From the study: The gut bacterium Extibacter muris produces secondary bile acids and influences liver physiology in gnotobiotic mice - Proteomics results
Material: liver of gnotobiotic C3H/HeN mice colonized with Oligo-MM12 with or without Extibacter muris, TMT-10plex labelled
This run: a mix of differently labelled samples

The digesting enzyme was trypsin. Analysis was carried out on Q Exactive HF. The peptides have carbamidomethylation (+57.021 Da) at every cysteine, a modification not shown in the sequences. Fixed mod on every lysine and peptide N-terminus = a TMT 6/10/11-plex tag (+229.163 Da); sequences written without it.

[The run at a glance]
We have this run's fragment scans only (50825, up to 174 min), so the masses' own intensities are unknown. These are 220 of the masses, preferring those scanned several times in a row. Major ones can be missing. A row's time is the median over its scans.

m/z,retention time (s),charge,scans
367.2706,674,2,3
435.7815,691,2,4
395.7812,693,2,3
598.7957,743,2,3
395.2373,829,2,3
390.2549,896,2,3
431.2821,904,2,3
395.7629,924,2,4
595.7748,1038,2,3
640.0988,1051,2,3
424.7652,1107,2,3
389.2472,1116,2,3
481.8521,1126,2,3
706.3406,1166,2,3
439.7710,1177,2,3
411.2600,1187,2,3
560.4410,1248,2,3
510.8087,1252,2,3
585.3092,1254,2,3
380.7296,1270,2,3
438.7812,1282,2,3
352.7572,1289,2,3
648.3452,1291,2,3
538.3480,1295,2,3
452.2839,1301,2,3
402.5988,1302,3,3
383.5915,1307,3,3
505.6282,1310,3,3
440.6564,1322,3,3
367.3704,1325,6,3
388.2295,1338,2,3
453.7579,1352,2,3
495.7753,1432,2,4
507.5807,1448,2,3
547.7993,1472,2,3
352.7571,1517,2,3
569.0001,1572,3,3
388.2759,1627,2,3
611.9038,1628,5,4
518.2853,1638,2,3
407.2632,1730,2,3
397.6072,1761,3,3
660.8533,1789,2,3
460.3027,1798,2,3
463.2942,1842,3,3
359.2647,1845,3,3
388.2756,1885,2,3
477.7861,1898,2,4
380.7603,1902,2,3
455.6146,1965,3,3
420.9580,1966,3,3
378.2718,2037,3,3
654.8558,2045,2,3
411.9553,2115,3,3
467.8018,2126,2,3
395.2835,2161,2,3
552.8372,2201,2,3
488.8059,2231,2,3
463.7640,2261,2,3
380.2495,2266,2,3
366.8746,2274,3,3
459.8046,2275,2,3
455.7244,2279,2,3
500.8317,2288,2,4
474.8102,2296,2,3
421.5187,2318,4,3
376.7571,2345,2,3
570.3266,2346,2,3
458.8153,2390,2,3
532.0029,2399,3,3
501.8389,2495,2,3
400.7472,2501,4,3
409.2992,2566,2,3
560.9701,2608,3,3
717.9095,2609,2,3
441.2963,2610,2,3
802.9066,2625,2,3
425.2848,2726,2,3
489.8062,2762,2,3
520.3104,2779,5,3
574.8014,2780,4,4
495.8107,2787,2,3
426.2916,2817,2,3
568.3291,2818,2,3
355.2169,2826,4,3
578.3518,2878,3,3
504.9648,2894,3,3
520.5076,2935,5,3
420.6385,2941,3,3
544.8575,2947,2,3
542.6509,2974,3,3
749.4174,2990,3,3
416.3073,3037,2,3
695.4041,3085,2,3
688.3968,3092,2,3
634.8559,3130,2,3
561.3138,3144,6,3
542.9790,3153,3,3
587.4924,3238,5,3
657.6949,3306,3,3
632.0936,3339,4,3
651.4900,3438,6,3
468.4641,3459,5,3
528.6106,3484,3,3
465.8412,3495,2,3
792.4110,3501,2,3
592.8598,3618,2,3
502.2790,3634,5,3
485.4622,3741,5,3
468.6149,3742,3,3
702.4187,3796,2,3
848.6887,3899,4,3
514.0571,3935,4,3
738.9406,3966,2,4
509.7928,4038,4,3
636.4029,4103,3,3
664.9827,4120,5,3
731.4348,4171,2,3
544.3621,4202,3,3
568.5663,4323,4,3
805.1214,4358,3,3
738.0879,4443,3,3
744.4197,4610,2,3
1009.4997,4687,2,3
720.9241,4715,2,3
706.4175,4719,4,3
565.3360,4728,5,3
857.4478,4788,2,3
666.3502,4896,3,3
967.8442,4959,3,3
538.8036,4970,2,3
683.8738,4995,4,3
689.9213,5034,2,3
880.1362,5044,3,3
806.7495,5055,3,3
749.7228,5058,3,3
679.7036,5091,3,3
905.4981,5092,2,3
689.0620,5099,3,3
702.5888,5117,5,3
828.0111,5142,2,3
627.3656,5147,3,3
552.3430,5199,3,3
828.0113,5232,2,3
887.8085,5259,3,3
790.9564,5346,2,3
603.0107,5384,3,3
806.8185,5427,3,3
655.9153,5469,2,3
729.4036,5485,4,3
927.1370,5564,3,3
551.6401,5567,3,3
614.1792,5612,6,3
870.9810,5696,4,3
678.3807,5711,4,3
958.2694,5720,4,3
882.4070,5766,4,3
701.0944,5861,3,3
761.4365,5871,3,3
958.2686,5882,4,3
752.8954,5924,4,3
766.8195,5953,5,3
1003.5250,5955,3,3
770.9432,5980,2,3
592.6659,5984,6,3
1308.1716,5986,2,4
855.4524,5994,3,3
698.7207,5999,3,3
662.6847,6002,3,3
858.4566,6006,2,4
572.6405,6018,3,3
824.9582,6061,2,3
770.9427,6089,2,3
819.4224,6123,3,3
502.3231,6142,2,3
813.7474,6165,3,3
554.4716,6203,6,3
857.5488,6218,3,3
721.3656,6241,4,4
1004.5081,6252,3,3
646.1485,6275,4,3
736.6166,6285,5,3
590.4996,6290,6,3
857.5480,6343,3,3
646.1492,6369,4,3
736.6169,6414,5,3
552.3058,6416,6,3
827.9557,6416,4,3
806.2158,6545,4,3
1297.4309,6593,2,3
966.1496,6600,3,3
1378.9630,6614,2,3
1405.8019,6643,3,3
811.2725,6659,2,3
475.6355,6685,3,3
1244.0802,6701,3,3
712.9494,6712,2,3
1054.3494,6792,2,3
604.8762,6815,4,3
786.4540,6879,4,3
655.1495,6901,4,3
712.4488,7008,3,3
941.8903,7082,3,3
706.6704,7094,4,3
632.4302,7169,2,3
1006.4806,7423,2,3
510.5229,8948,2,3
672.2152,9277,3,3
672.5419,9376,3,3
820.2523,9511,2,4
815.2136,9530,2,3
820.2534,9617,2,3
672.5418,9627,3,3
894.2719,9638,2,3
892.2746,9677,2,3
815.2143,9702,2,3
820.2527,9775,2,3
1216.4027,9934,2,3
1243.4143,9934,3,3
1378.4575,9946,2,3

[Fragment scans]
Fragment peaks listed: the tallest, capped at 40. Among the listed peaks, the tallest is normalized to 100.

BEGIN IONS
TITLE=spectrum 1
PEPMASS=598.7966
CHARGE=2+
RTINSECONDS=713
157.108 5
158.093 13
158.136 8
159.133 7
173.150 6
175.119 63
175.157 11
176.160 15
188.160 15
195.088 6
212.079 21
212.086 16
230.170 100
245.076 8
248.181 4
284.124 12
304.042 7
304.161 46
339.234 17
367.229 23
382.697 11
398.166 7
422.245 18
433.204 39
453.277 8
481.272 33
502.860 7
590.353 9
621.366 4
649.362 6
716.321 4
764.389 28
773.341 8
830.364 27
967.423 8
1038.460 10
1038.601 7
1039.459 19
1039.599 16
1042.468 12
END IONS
Assigned peaks:
175.119,y1+
304.161,y2+
433.204,y3+
716.321,y6+
773.341,y7+
830.364,y8+
367.229,b1+
481.272,b3+
649.362,b5+
764.389,b6+
382.697,b6++
157.108,y1-H2O+
158.093,y1-NH3+
339.234,a1+
453.277,a3+
621.366,a5+
245.076,internal-DE
284.124,internal-PAD
230.170,tag ion
Proposed sequence: HGGPADEER (prob. 0.99)
Source protein: Superoxide dismutase [Cu-Zn] (Sod1, P08228)

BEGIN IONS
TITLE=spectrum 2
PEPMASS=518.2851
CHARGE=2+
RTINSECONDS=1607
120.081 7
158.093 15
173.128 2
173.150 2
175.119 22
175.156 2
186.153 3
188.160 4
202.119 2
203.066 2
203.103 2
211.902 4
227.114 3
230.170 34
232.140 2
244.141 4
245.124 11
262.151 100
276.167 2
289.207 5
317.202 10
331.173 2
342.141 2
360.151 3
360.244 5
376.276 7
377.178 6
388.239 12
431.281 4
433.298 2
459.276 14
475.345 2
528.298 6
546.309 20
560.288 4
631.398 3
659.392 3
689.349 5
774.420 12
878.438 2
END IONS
Assigned peaks:
175.119,y1+
262.151,y2+
377.178,y3+
317.202,b1+
388.239,b2+
546.309,b4+
659.392,b5+
774.420,b6+
158.093,y1-NH3+
244.141,y2-H2O+
245.124,y2-NH3+
360.151,y3-NH3+
528.298,b4-H2O+
289.207,a1+
360.244,a2+
631.398,a5+
203.066,internal-DS
230.170,tag ion
Proposed sequence: SASALDSR (prob. 0.75)

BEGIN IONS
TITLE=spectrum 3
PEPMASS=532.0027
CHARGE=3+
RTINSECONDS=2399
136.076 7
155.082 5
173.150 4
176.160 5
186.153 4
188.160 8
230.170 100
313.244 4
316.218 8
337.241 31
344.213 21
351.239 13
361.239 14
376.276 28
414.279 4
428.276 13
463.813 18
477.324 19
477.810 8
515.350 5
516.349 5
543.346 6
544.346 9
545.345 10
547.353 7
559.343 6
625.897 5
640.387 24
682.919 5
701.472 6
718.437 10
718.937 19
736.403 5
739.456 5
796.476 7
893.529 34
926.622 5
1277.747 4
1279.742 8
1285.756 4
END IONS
Assigned peaks:
376.276,y1+
477.324,y2+
640.387,y3+
739.456,y4+
796.476,y5+
893.529,y6+
625.897,y7++
344.213,b1+
701.472,b2+
351.239,b2++
428.276,b4++
477.810,b5++
559.343,b6++
316.218,a1+
155.082,internal-PG
136.076,immonium Y
230.170,tag ion
Proposed sequence: NKPGVYTK (prob. 0.99)
Source protein: Serine protease 1 (PRSS1, P00760, Bos taurus), a common contaminant

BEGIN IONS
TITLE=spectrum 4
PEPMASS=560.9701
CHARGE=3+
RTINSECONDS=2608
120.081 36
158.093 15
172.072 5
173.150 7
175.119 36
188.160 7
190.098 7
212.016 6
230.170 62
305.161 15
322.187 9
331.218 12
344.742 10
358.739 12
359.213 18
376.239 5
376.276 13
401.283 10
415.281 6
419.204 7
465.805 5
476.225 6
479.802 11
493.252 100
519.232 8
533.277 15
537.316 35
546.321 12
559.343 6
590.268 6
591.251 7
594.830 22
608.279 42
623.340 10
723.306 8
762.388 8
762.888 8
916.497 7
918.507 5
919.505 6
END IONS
Assigned peaks:
175.119,y1+
322.187,y2+
493.252,y4+
608.279,y5+
723.306,y6+
359.213,b1+
358.739,b2++
415.281,b3++
479.802,b4++
537.316,b5++
594.830,b6++
623.340,b7++
158.093,y1-NH3+
305.161,y2-NH3+
419.204,y3-NH3+
476.225,y4-NH3+
591.251,y5-NH3+
331.218,a1+
172.072,internal-GN
120.081,immonium F
230.170,tag ion
Proposed sequence: EKIEDN(deam)GNFR (prob. 0.99)
Source protein: Major urinary protein 11 (Mup11, P04938) (or a close relative)

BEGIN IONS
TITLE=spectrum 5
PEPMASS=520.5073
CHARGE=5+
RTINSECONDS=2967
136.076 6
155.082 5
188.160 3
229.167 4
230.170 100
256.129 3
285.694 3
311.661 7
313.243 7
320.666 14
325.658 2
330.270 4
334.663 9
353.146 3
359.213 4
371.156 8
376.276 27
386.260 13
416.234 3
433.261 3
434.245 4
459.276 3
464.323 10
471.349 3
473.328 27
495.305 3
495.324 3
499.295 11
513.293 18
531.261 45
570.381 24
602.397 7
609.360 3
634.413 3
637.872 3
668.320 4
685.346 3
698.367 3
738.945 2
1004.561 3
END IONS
Assigned peaks:
376.276,y1+
473.328,y2+
570.381,y3+
285.694,y3++
464.323,y4++
602.397,y6++
738.945,y9++
359.213,b1+
416.234,b2+
531.261,b3+
668.320,b4+
334.663,b4++
513.293,b5++
698.367,b9++
325.658,b4-H2O++
155.082,internal-PG
256.129,internal-PGT
371.156,internal-PGTD
471.349,internal-LK
495.324,internal-HK
634.413,internal-YLK
136.076,immonium Y
230.170,tag ion
Proposed sequence: EGN(deam)HKPGTDYLKPPK (prob. 0.99)
Source protein: Arginase-1 (Arg1, Q61176)

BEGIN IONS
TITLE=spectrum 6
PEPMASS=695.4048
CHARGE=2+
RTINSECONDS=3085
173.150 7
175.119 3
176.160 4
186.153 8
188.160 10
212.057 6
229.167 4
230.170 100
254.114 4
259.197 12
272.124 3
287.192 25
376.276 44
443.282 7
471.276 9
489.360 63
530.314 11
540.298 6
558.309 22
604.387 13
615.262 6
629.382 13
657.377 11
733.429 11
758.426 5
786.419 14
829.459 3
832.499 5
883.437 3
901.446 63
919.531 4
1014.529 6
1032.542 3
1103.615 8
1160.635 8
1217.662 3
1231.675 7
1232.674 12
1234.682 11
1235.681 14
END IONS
Assigned peaks:
376.276,y1+
489.360,y2+
604.387,y3+
733.429,y4+
832.499,y5+
919.531,y6+
1103.615,y8+
287.192,b1+
471.276,b3+
558.309,b4+
657.377,b5+
786.419,b6+
901.446,b7+
1014.529,b8+
540.298,b4-H2O+
883.437,b7-H2O+
259.197,a1+
443.282,a3+
530.314,a4+
629.382,a5+
758.426,a6+
254.114,internal-PSS-H2O
272.124,internal-PSS
615.262,internal-PSSVED
230.170,tag ion
Proposed sequence: GPSSVEDIK (prob. 0.99)
Source protein: Nucleophosmin (Npm1, Q61937)

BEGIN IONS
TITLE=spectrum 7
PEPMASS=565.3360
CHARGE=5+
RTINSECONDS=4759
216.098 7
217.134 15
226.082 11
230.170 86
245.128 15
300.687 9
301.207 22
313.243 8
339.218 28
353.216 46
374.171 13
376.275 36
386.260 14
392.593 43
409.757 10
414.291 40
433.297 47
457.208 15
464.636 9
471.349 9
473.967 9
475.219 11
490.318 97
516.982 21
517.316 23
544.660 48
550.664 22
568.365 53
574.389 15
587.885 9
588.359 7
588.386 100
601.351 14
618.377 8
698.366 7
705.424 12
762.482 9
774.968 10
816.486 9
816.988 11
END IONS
Assigned peaks:
376.275,y1+
433.297,y2+
490.318,y3+
618.377,y4+
301.207,b1+
414.291,b2+
568.365,b4+
705.424,b5+
353.216,b5++
409.757,b6++
588.386,b7++
392.593,b7+++
473.967,b9+++
774.968,b10++
516.982,b10+++
550.664,b11+++
588.359,b12+++
601.351,y4-NH3+
816.486,b11-H2O++
216.098,internal-SQ
217.134,internal-PF-CO
245.128,internal-PF
374.171,internal-PFE
471.349,internal-LK
475.219,internal-PFET
762.482,internal-PGHLK
230.170,tag ion
517.316,b10+++ isotope
816.988,b11-H2O++ isotope
Proposed sequence: ALPGHLKPFETLLSQNQGGK (prob. 0.99)
Source protein: Glutathione S-transferase P 1 (Gstp1, P19157) (or a close relative)

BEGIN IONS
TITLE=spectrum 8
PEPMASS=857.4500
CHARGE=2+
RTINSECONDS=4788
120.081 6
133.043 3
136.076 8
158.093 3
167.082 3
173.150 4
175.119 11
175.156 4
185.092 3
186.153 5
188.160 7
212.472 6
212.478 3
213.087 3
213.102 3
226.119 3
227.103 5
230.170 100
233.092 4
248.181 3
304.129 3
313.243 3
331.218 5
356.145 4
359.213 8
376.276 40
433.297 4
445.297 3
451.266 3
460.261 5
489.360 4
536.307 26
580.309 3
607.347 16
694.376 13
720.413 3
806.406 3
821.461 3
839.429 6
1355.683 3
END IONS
Assigned peaks:
175.119,y1+
451.266,y3+
580.309,y4+
806.406,y6+
1355.683,y11+
359.213,b1+
460.261,b2+
720.413,b4+
821.461,b5+
158.093,y1-NH3+
331.218,a1+
120.081,immonium F
136.076,immonium Y
230.170,tag ion
Proposed sequence: ETFLTSPEELYR (prob. 0.99)
Source protein: Activator of 90 kDa heat shock protein ATPase homolog 1 (Ahsa1, Q8BK64)

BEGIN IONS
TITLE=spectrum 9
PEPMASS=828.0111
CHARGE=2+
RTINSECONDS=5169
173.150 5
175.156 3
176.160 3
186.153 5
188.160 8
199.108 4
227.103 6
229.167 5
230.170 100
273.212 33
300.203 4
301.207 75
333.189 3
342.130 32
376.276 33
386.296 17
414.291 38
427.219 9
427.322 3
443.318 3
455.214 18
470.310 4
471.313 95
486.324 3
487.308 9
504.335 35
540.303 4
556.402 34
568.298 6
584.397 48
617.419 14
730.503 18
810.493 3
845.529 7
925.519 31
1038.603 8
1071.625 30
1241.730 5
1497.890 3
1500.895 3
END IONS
Assigned peaks:
376.276,y1+
504.335,y2+
617.419,y3+
730.503,y4+
845.529,y5+
1071.625,y7+
1241.730,y9+
301.207,b1+
414.291,b2+
471.313,b3+
584.397,b4+
810.493,b6+
925.519,b7+
1038.603,b8+
486.324,y2-H2O+
487.308,y2-NH3+
273.212,a1+
386.296,a2+
443.318,a3+
556.402,a4+
199.108,internal-PE-CO
227.103,internal-PE
342.130,internal-PED
455.214,internal-LPED
568.298,internal-PEDLI
230.170,tag ion
Proposed sequence: AIGLPEDLIQK (prob. 0.99)
Source protein: Fatty acid-binding protein, liver (Fabp1, P12710)

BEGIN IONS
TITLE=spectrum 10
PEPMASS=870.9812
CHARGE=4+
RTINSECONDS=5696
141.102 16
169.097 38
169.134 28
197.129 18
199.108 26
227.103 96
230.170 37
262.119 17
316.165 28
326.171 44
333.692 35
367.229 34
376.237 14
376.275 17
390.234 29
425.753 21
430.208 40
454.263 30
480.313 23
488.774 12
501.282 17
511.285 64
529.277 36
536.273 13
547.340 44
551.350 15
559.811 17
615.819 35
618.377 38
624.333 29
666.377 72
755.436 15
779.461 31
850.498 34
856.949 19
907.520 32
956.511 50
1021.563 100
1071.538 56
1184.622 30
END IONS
Assigned peaks:
376.275,y1+
547.340,y3+
618.377,y4+
755.436,y5+
956.511,y8+
1071.538,y9+
536.273,y9++
1184.622,y10+
856.949,y15++
367.229,b1+
480.313,b2+
551.350,b3+
666.377,b4+
333.692,b4++
779.461,b5+
390.234,b5++
850.498,b6+
425.753,b6++
907.520,b7+
454.263,b7++
1021.563,b8+
511.285,b8++
559.811,b9++
624.333,b10++
615.819,b10-NH3++
141.102,internal-PA-CO
169.097,internal-PA
169.134,internal-PV-CO
197.129,internal-PV
199.108,internal-PE-CO
227.103,internal-PE
262.119,internal-FN
316.165,internal-PAF
326.171,internal-PEV
430.208,internal-PAFN
529.277,internal-PAFNV
230.170,tag ion
Proposed sequence: HIADLAGNPEVILPVPAFNVIN(deam)GGSHAGNK (prob. 0.99)
Source protein: Alpha-enolase (Eno1, P17182)

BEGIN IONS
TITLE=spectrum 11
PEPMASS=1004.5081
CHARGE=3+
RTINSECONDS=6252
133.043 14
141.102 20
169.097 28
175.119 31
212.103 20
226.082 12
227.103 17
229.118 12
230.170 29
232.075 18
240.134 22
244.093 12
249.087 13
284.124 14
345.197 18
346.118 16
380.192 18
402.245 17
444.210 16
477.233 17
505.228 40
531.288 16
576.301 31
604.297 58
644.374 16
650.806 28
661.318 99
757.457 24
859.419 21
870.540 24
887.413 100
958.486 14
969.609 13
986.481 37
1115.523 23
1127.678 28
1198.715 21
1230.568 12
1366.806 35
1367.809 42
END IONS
Assigned peaks:
175.119,y1+
402.245,y3+
531.288,y4+
644.374,y5+
757.457,y6+
870.540,y7+
969.609,y8+
1127.678,y10+
1198.715,y11+
1366.806,y13+
345.197,b1+
505.228,b2+
604.297,b3+
661.318,b4+
887.413,b6+
986.481,b7+
1115.523,b8+
477.233,a2+
576.301,a3+
859.419,a6+
958.486,a7+
141.102,internal-PA-CO
169.097,internal-PA
212.103,internal-NP
226.082,internal-EN-H2O
227.103,internal-PE
229.118,internal-EV
232.075,internal-AC
240.134,internal-PAA
244.093,internal-EN
284.124,internal-GPE
346.118,internal-NAC
133.043,immonium C(cam)
230.170,tag ion
1367.809,y13+ isotope
Proposed sequence: DCVGPEVENACANPAAGTVILLENLR (prob. 0.99)
Source protein: Phosphoglycerate kinase 1 (Pgk1, P09411)

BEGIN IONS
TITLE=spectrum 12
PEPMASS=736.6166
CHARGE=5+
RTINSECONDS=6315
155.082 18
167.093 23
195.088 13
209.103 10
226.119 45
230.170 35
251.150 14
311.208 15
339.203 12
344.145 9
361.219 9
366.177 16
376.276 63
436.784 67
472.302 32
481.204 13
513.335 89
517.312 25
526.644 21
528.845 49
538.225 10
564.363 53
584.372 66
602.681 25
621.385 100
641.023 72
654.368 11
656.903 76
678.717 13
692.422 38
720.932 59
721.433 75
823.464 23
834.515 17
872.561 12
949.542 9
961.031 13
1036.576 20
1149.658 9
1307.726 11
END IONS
Assigned peaks:
376.276,y1+
513.335,y2+
584.372,y3+
721.433,y4+
361.219,y4++
834.515,y5+
949.542,y6+
1036.576,y7+
1149.658,y8+
1307.726,y10+
654.368,y10++
823.464,y14++
872.561,b4+
436.784,b4++
472.302,b5++
528.845,b6++
564.363,b7++
621.385,b8++
656.903,b9++
692.422,b10++
720.932,b11++
526.644,b12+++
602.681,b14+++
961.031,b15++
641.023,b15+++
678.717,b16+++
155.082,internal-PG
167.093,internal-GH-CO
195.088,internal-GH
209.103,internal-HA
226.119,internal-PGA
251.150,internal-HL
339.203,internal-LPGA
344.145,internal-LDD
366.177,internal-HLD
481.204,internal-HLDD
230.170,tag ion
Proposed sequence: KVADALANAAGHLDDLPGALSALSDLHAHK (prob. 0.99)
Source protein: a variant or close relative of Hemoglobin subunit alpha (Hba, P01942)

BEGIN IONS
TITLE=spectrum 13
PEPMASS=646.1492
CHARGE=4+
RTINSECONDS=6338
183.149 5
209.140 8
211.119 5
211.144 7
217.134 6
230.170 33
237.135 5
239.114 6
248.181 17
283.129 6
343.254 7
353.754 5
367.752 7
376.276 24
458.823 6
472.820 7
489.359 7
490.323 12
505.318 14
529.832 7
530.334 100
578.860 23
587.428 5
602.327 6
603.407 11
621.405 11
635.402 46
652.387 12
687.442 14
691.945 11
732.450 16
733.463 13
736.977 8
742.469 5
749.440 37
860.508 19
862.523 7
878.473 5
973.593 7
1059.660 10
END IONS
Assigned peaks:
376.276,y1+
505.318,y2+
652.387,y3+
749.440,y4+
862.523,y5+
587.428,b1+
367.752,b2++
472.820,b4++
1059.660,b5+
530.334,b5++
578.860,b6++
635.402,b7++
691.945,b8++
742.469,b9++
733.463,b9-H2O++
183.149,internal-PL-CO
209.140,internal-HV-CO
211.119,internal-TH-CO
211.144,internal-PL
237.135,internal-HV
239.114,internal-TH
230.170,tag ion
Proposed sequence: KFPLDPLITHVLPFEK (prob. 0.99)
Source protein: Alcohol dehydrogenase 1 (Adh1, P00329)

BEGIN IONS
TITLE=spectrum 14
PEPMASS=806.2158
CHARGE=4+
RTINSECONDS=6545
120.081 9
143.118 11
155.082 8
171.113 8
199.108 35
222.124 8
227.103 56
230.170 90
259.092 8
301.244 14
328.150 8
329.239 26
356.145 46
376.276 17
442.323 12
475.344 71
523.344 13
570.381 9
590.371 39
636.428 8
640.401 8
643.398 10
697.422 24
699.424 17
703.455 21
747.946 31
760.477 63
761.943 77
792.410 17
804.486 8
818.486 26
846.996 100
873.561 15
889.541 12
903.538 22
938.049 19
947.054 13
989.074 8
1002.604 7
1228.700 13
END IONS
Assigned peaks:
475.344,y2+
590.371,y3+
703.455,y4+
760.477,y5+
873.561,y6+
1002.604,y7+
1228.700,y9+
329.239,b1+
442.323,b2+
570.381,b3+
699.424,b4+
640.401,b9++
697.422,b10++
761.943,b11++
818.486,b12++
846.996,b13++
903.538,b14++
947.054,b15++
938.049,b15-H2O++
989.074,b16-NH3++
301.244,a1+
143.118,internal-LG-CO
171.113,internal-LG
199.108,internal-PT
227.103,internal-PE
259.092,internal-EE
328.150,internal-TPE
356.145,internal-PEE
643.398,internal-GLDK
230.170,tag ion
Proposed sequence: VIQELRPTLNELGISTPEELGLDKV (prob. 0.99)
Source protein: Cytochrome c oxidase subunit 5A, mitochondrial (Cox5a, P12787)

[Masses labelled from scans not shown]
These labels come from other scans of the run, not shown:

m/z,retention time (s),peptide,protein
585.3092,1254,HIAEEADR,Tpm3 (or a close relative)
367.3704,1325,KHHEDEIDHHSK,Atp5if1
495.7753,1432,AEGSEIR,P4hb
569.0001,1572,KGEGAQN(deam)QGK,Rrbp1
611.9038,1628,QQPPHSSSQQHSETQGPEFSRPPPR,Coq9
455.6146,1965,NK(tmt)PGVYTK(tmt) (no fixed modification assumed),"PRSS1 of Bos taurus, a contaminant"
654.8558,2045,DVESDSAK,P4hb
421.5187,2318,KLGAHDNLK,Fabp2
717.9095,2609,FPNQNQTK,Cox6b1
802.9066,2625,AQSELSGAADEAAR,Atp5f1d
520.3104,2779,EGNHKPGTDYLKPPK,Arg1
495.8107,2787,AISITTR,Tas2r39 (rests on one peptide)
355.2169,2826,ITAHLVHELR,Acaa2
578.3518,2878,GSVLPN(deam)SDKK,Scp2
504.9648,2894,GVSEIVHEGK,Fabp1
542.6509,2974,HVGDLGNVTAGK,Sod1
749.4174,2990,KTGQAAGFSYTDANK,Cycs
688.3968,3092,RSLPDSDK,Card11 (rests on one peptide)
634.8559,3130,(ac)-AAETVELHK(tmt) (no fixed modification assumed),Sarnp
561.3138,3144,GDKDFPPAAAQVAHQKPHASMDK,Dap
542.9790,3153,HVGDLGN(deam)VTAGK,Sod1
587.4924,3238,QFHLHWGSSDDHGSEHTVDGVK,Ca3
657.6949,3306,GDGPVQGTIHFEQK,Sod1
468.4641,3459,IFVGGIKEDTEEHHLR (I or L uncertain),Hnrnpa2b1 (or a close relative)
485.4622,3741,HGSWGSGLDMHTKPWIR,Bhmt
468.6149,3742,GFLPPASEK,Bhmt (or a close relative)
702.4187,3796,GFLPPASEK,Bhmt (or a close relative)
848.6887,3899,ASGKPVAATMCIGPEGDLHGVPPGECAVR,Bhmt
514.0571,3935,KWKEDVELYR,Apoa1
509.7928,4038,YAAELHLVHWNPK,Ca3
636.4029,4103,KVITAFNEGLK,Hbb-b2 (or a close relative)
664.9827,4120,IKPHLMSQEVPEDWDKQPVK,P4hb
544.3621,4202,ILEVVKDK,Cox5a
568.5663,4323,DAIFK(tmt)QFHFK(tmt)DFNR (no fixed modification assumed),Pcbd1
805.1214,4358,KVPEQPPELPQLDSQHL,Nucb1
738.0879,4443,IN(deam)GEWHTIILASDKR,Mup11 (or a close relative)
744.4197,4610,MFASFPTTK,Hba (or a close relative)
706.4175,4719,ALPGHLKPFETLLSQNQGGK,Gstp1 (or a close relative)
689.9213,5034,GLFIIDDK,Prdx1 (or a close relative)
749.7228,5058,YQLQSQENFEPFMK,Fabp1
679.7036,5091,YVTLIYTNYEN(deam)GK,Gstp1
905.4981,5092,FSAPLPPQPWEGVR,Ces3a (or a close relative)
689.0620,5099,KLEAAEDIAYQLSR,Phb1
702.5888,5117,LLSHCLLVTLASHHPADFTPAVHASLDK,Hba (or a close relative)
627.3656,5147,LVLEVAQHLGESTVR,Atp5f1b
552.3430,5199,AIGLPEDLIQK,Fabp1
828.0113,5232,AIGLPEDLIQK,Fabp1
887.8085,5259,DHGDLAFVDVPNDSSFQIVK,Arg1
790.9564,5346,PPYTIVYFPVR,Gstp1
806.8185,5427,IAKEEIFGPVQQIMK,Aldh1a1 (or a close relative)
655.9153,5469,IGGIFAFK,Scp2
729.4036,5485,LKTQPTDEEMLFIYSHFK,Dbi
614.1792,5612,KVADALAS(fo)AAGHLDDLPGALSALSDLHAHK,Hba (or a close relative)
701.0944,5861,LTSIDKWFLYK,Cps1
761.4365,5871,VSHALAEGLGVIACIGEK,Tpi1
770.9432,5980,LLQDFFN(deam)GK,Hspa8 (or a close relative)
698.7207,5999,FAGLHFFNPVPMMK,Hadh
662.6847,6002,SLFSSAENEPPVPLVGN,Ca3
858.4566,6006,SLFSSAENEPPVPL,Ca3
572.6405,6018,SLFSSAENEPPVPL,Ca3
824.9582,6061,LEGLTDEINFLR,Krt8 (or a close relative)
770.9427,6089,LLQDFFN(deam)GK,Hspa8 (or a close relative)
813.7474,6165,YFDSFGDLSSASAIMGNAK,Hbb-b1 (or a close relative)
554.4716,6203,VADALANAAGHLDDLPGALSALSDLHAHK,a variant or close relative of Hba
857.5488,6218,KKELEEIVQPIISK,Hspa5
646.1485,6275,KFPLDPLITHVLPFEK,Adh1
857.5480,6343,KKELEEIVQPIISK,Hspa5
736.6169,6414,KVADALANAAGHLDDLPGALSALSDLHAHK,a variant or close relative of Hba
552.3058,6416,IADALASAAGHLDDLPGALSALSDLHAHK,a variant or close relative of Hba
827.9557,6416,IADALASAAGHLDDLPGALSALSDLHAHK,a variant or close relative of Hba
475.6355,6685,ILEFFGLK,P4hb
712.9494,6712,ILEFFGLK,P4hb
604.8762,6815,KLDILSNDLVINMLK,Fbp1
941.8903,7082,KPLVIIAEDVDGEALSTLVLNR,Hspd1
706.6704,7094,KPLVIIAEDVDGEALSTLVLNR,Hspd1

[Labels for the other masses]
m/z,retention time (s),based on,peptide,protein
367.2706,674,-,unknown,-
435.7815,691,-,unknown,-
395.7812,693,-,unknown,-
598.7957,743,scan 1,HGGPADEER,Sod1
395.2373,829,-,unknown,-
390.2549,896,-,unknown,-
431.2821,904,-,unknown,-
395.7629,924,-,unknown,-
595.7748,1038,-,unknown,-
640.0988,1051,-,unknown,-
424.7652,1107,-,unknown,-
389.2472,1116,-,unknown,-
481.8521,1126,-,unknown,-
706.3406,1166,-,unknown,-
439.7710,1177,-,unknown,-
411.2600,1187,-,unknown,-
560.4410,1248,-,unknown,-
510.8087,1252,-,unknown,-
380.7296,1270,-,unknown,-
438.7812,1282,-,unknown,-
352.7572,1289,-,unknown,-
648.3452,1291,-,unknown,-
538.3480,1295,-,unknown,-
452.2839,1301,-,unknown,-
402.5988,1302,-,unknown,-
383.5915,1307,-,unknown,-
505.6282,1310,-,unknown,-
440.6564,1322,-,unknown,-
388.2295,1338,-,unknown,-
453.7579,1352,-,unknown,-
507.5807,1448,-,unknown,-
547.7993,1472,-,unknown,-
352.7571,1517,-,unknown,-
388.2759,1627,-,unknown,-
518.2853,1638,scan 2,SASALDSR (uncertain),-
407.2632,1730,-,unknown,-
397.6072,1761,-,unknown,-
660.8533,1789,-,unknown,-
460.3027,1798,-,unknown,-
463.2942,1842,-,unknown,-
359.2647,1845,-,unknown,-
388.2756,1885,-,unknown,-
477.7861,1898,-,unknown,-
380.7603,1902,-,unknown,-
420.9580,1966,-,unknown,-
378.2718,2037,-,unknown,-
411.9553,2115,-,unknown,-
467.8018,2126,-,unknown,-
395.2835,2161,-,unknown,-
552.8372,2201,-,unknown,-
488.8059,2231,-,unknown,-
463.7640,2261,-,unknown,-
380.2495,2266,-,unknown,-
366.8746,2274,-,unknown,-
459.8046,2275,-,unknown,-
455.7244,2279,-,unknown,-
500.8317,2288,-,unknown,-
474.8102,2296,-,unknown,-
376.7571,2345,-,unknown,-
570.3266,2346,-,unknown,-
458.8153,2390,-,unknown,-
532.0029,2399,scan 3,NKPGVYTK,"PRSS1 of Bos taurus, a contaminant"
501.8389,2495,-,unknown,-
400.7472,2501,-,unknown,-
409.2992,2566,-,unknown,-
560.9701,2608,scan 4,EKIEDN(deam)GNFR,Mup11 (or a close relative)
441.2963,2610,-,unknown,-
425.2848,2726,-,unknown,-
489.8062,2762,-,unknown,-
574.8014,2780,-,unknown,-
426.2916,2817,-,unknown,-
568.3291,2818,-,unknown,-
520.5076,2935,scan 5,EGN(deam)HKPGTDYLKPPK,Arg1
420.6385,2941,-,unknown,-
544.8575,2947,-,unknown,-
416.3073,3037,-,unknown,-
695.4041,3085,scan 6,GPSSVEDIK,Npm1
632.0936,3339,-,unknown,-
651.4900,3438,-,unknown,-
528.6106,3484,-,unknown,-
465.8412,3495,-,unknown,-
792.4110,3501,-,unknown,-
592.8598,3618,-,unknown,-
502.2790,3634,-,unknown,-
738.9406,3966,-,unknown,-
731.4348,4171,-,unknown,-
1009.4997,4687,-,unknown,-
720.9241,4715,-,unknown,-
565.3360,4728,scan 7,ALPGHLKPFETLLSQNQGGK,Gstp1 (or a close relative)
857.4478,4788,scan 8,ETFLTSPEELYR,Ahsa1
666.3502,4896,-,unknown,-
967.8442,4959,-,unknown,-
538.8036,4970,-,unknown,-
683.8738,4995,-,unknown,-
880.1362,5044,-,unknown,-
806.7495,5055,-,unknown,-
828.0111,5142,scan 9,AIGLPEDLIQK,Fabp1
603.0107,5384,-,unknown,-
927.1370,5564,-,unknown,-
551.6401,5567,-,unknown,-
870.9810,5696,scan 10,HIADLAGNPEVILPVPAFNVIN(deam)GGSHAGNK,Eno1
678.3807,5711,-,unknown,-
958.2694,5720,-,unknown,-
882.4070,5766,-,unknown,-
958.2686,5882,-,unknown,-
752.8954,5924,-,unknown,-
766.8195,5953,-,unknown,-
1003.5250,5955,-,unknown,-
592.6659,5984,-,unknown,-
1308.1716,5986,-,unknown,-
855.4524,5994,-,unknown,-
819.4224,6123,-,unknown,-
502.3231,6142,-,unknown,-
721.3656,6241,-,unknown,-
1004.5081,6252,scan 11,DCVGPEVENACANPAAGTVILLENLR,Pgk1
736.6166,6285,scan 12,KVADALANAAGHLDDLPGALSALSDLHAHK,a variant or close relative of Hba
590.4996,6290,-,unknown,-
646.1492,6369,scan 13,KFPLDPLITHVLPFEK,Adh1
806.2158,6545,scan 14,VIQELRPTLNELGISTPEELGLDKV,Cox5a
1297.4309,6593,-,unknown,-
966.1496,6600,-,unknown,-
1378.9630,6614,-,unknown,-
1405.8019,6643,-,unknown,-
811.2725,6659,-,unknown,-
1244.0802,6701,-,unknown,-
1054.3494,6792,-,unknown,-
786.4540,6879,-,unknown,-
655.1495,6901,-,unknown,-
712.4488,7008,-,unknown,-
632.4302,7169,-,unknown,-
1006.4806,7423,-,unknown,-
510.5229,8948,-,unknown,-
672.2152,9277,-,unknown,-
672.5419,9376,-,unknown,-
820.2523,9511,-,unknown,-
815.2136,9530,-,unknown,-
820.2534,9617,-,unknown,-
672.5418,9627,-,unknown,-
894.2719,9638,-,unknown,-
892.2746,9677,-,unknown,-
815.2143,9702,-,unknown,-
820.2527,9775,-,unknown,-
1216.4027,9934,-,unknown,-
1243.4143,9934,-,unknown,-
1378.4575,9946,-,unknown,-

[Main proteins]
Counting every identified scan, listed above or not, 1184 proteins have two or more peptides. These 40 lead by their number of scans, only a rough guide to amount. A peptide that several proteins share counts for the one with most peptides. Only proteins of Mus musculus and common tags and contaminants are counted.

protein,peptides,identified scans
"Hemoglobin subunit alpha (Hba, P01942)",43,244
"Ribosome-binding protein 1 (Rrbp1, Q99PL5)",108,234
"Carbamoyl-phosphate synthase [ammonia], mitochondrial (Cps1, Q8C196)",102,210
"Fatty acid-binding protein, liver (Fabp1, P12710)",20,209
"Hemoglobin subunit beta-1 (Hbb-b1, P02088)",39,178
"Albumin (Alb, P07724)",58,175
"Endoplasmic reticulum chaperone BiP (Hspa5, P20029)",51,168
"Protein disulfide-isomerase (P4hb, P09103)",52,164
"Serine protease 1 (PRSS1, P00760, Bos taurus), a common contaminant",29,156
"Betaine--homocysteine S-methyltransferase 1 (Bhmt, O35490)",43,145
"60 kDa heat shock protein, mitochondrial (Hspd1, P63038)",49,141
"Sterol carrier protein 2 (Scp2, P32020)",38,135
"Carbonic anhydrase 3 (Ca3, P16015)",32,120
"Major urinary protein 11 (Mup11, P04938) (or a close relative)",37,117
"Spectrin alpha chain, non-erythrocytic 1 (Sptan1, P16546)",96,116
"Stress-70 protein, mitochondrial (Hspa9, P38647)",53,108
"Heat shock cognate 71 kDa protein (Hspa8, P63017)",43,95
"3-ketoacyl-CoA thiolase, mitochondrial (Acaa2, Q8BWT1)",32,90
"Keratin, type II cytoskeletal 8 (Krt8, P11679)",40,88
"Catalase (Cat, P24270)",39,88
"ATP synthase F(1) complex catalytic subunit beta, mitochondrial (Atp5f1b, P56480)",33,86
"Protein disulfide-isomerase A3 (Pdia3, P27773)",40,79
"Arginase-1 (Arg1, Q61176)",26,79
"Keratin, type I cytoskeletal 18 (Krt18, P05784)",32,78
"Superoxide dismutase [Cu-Zn] (Sod1, P08228)",18,77
"Apolipoprotein A-I (Apoa1, Q00623)",32,74
"Fructose-bisphosphate aldolase B (Aldob, Q91Y97)",37,72
"Fructose-1,6-bisphosphatase 1 (Fbp1, Q9QXD6)",28,70
"Calreticulin (Calr, P14211)",31,68
"Peroxiredoxin-6 (Prdx6, O08709)",27,68
"Glutathione peroxidase 1 (Gpx1, P11352)",24,63
"Transitional endoplasmic reticulum ATPase (Vcp, Q01853)",42,62
"Alpha-enolase (Eno1, P17182)",24,60
"Electron transfer flavoprotein subunit alpha, mitochondrial (Etfa, Q99LC5)",25,57
"Acyl-CoA-binding protein (Dbi, P31786)",13,55
"Vigilin (Hdlbp, Q8VDJ3)",41,52
"ATP synthase F(1) complex subunit alpha, mitochondrial (Atp5f1a, Q03265)",31,52
"Aldehyde dehydrogenase 1A1 (Aldh1a1, P24549)",29,52
"Argininosuccinate synthase (Ass1, P16460)",30,51
"Heterogeneous nuclear ribonucleoproteins A2/B1 (Hnrnpa2b1, O88569)",26,51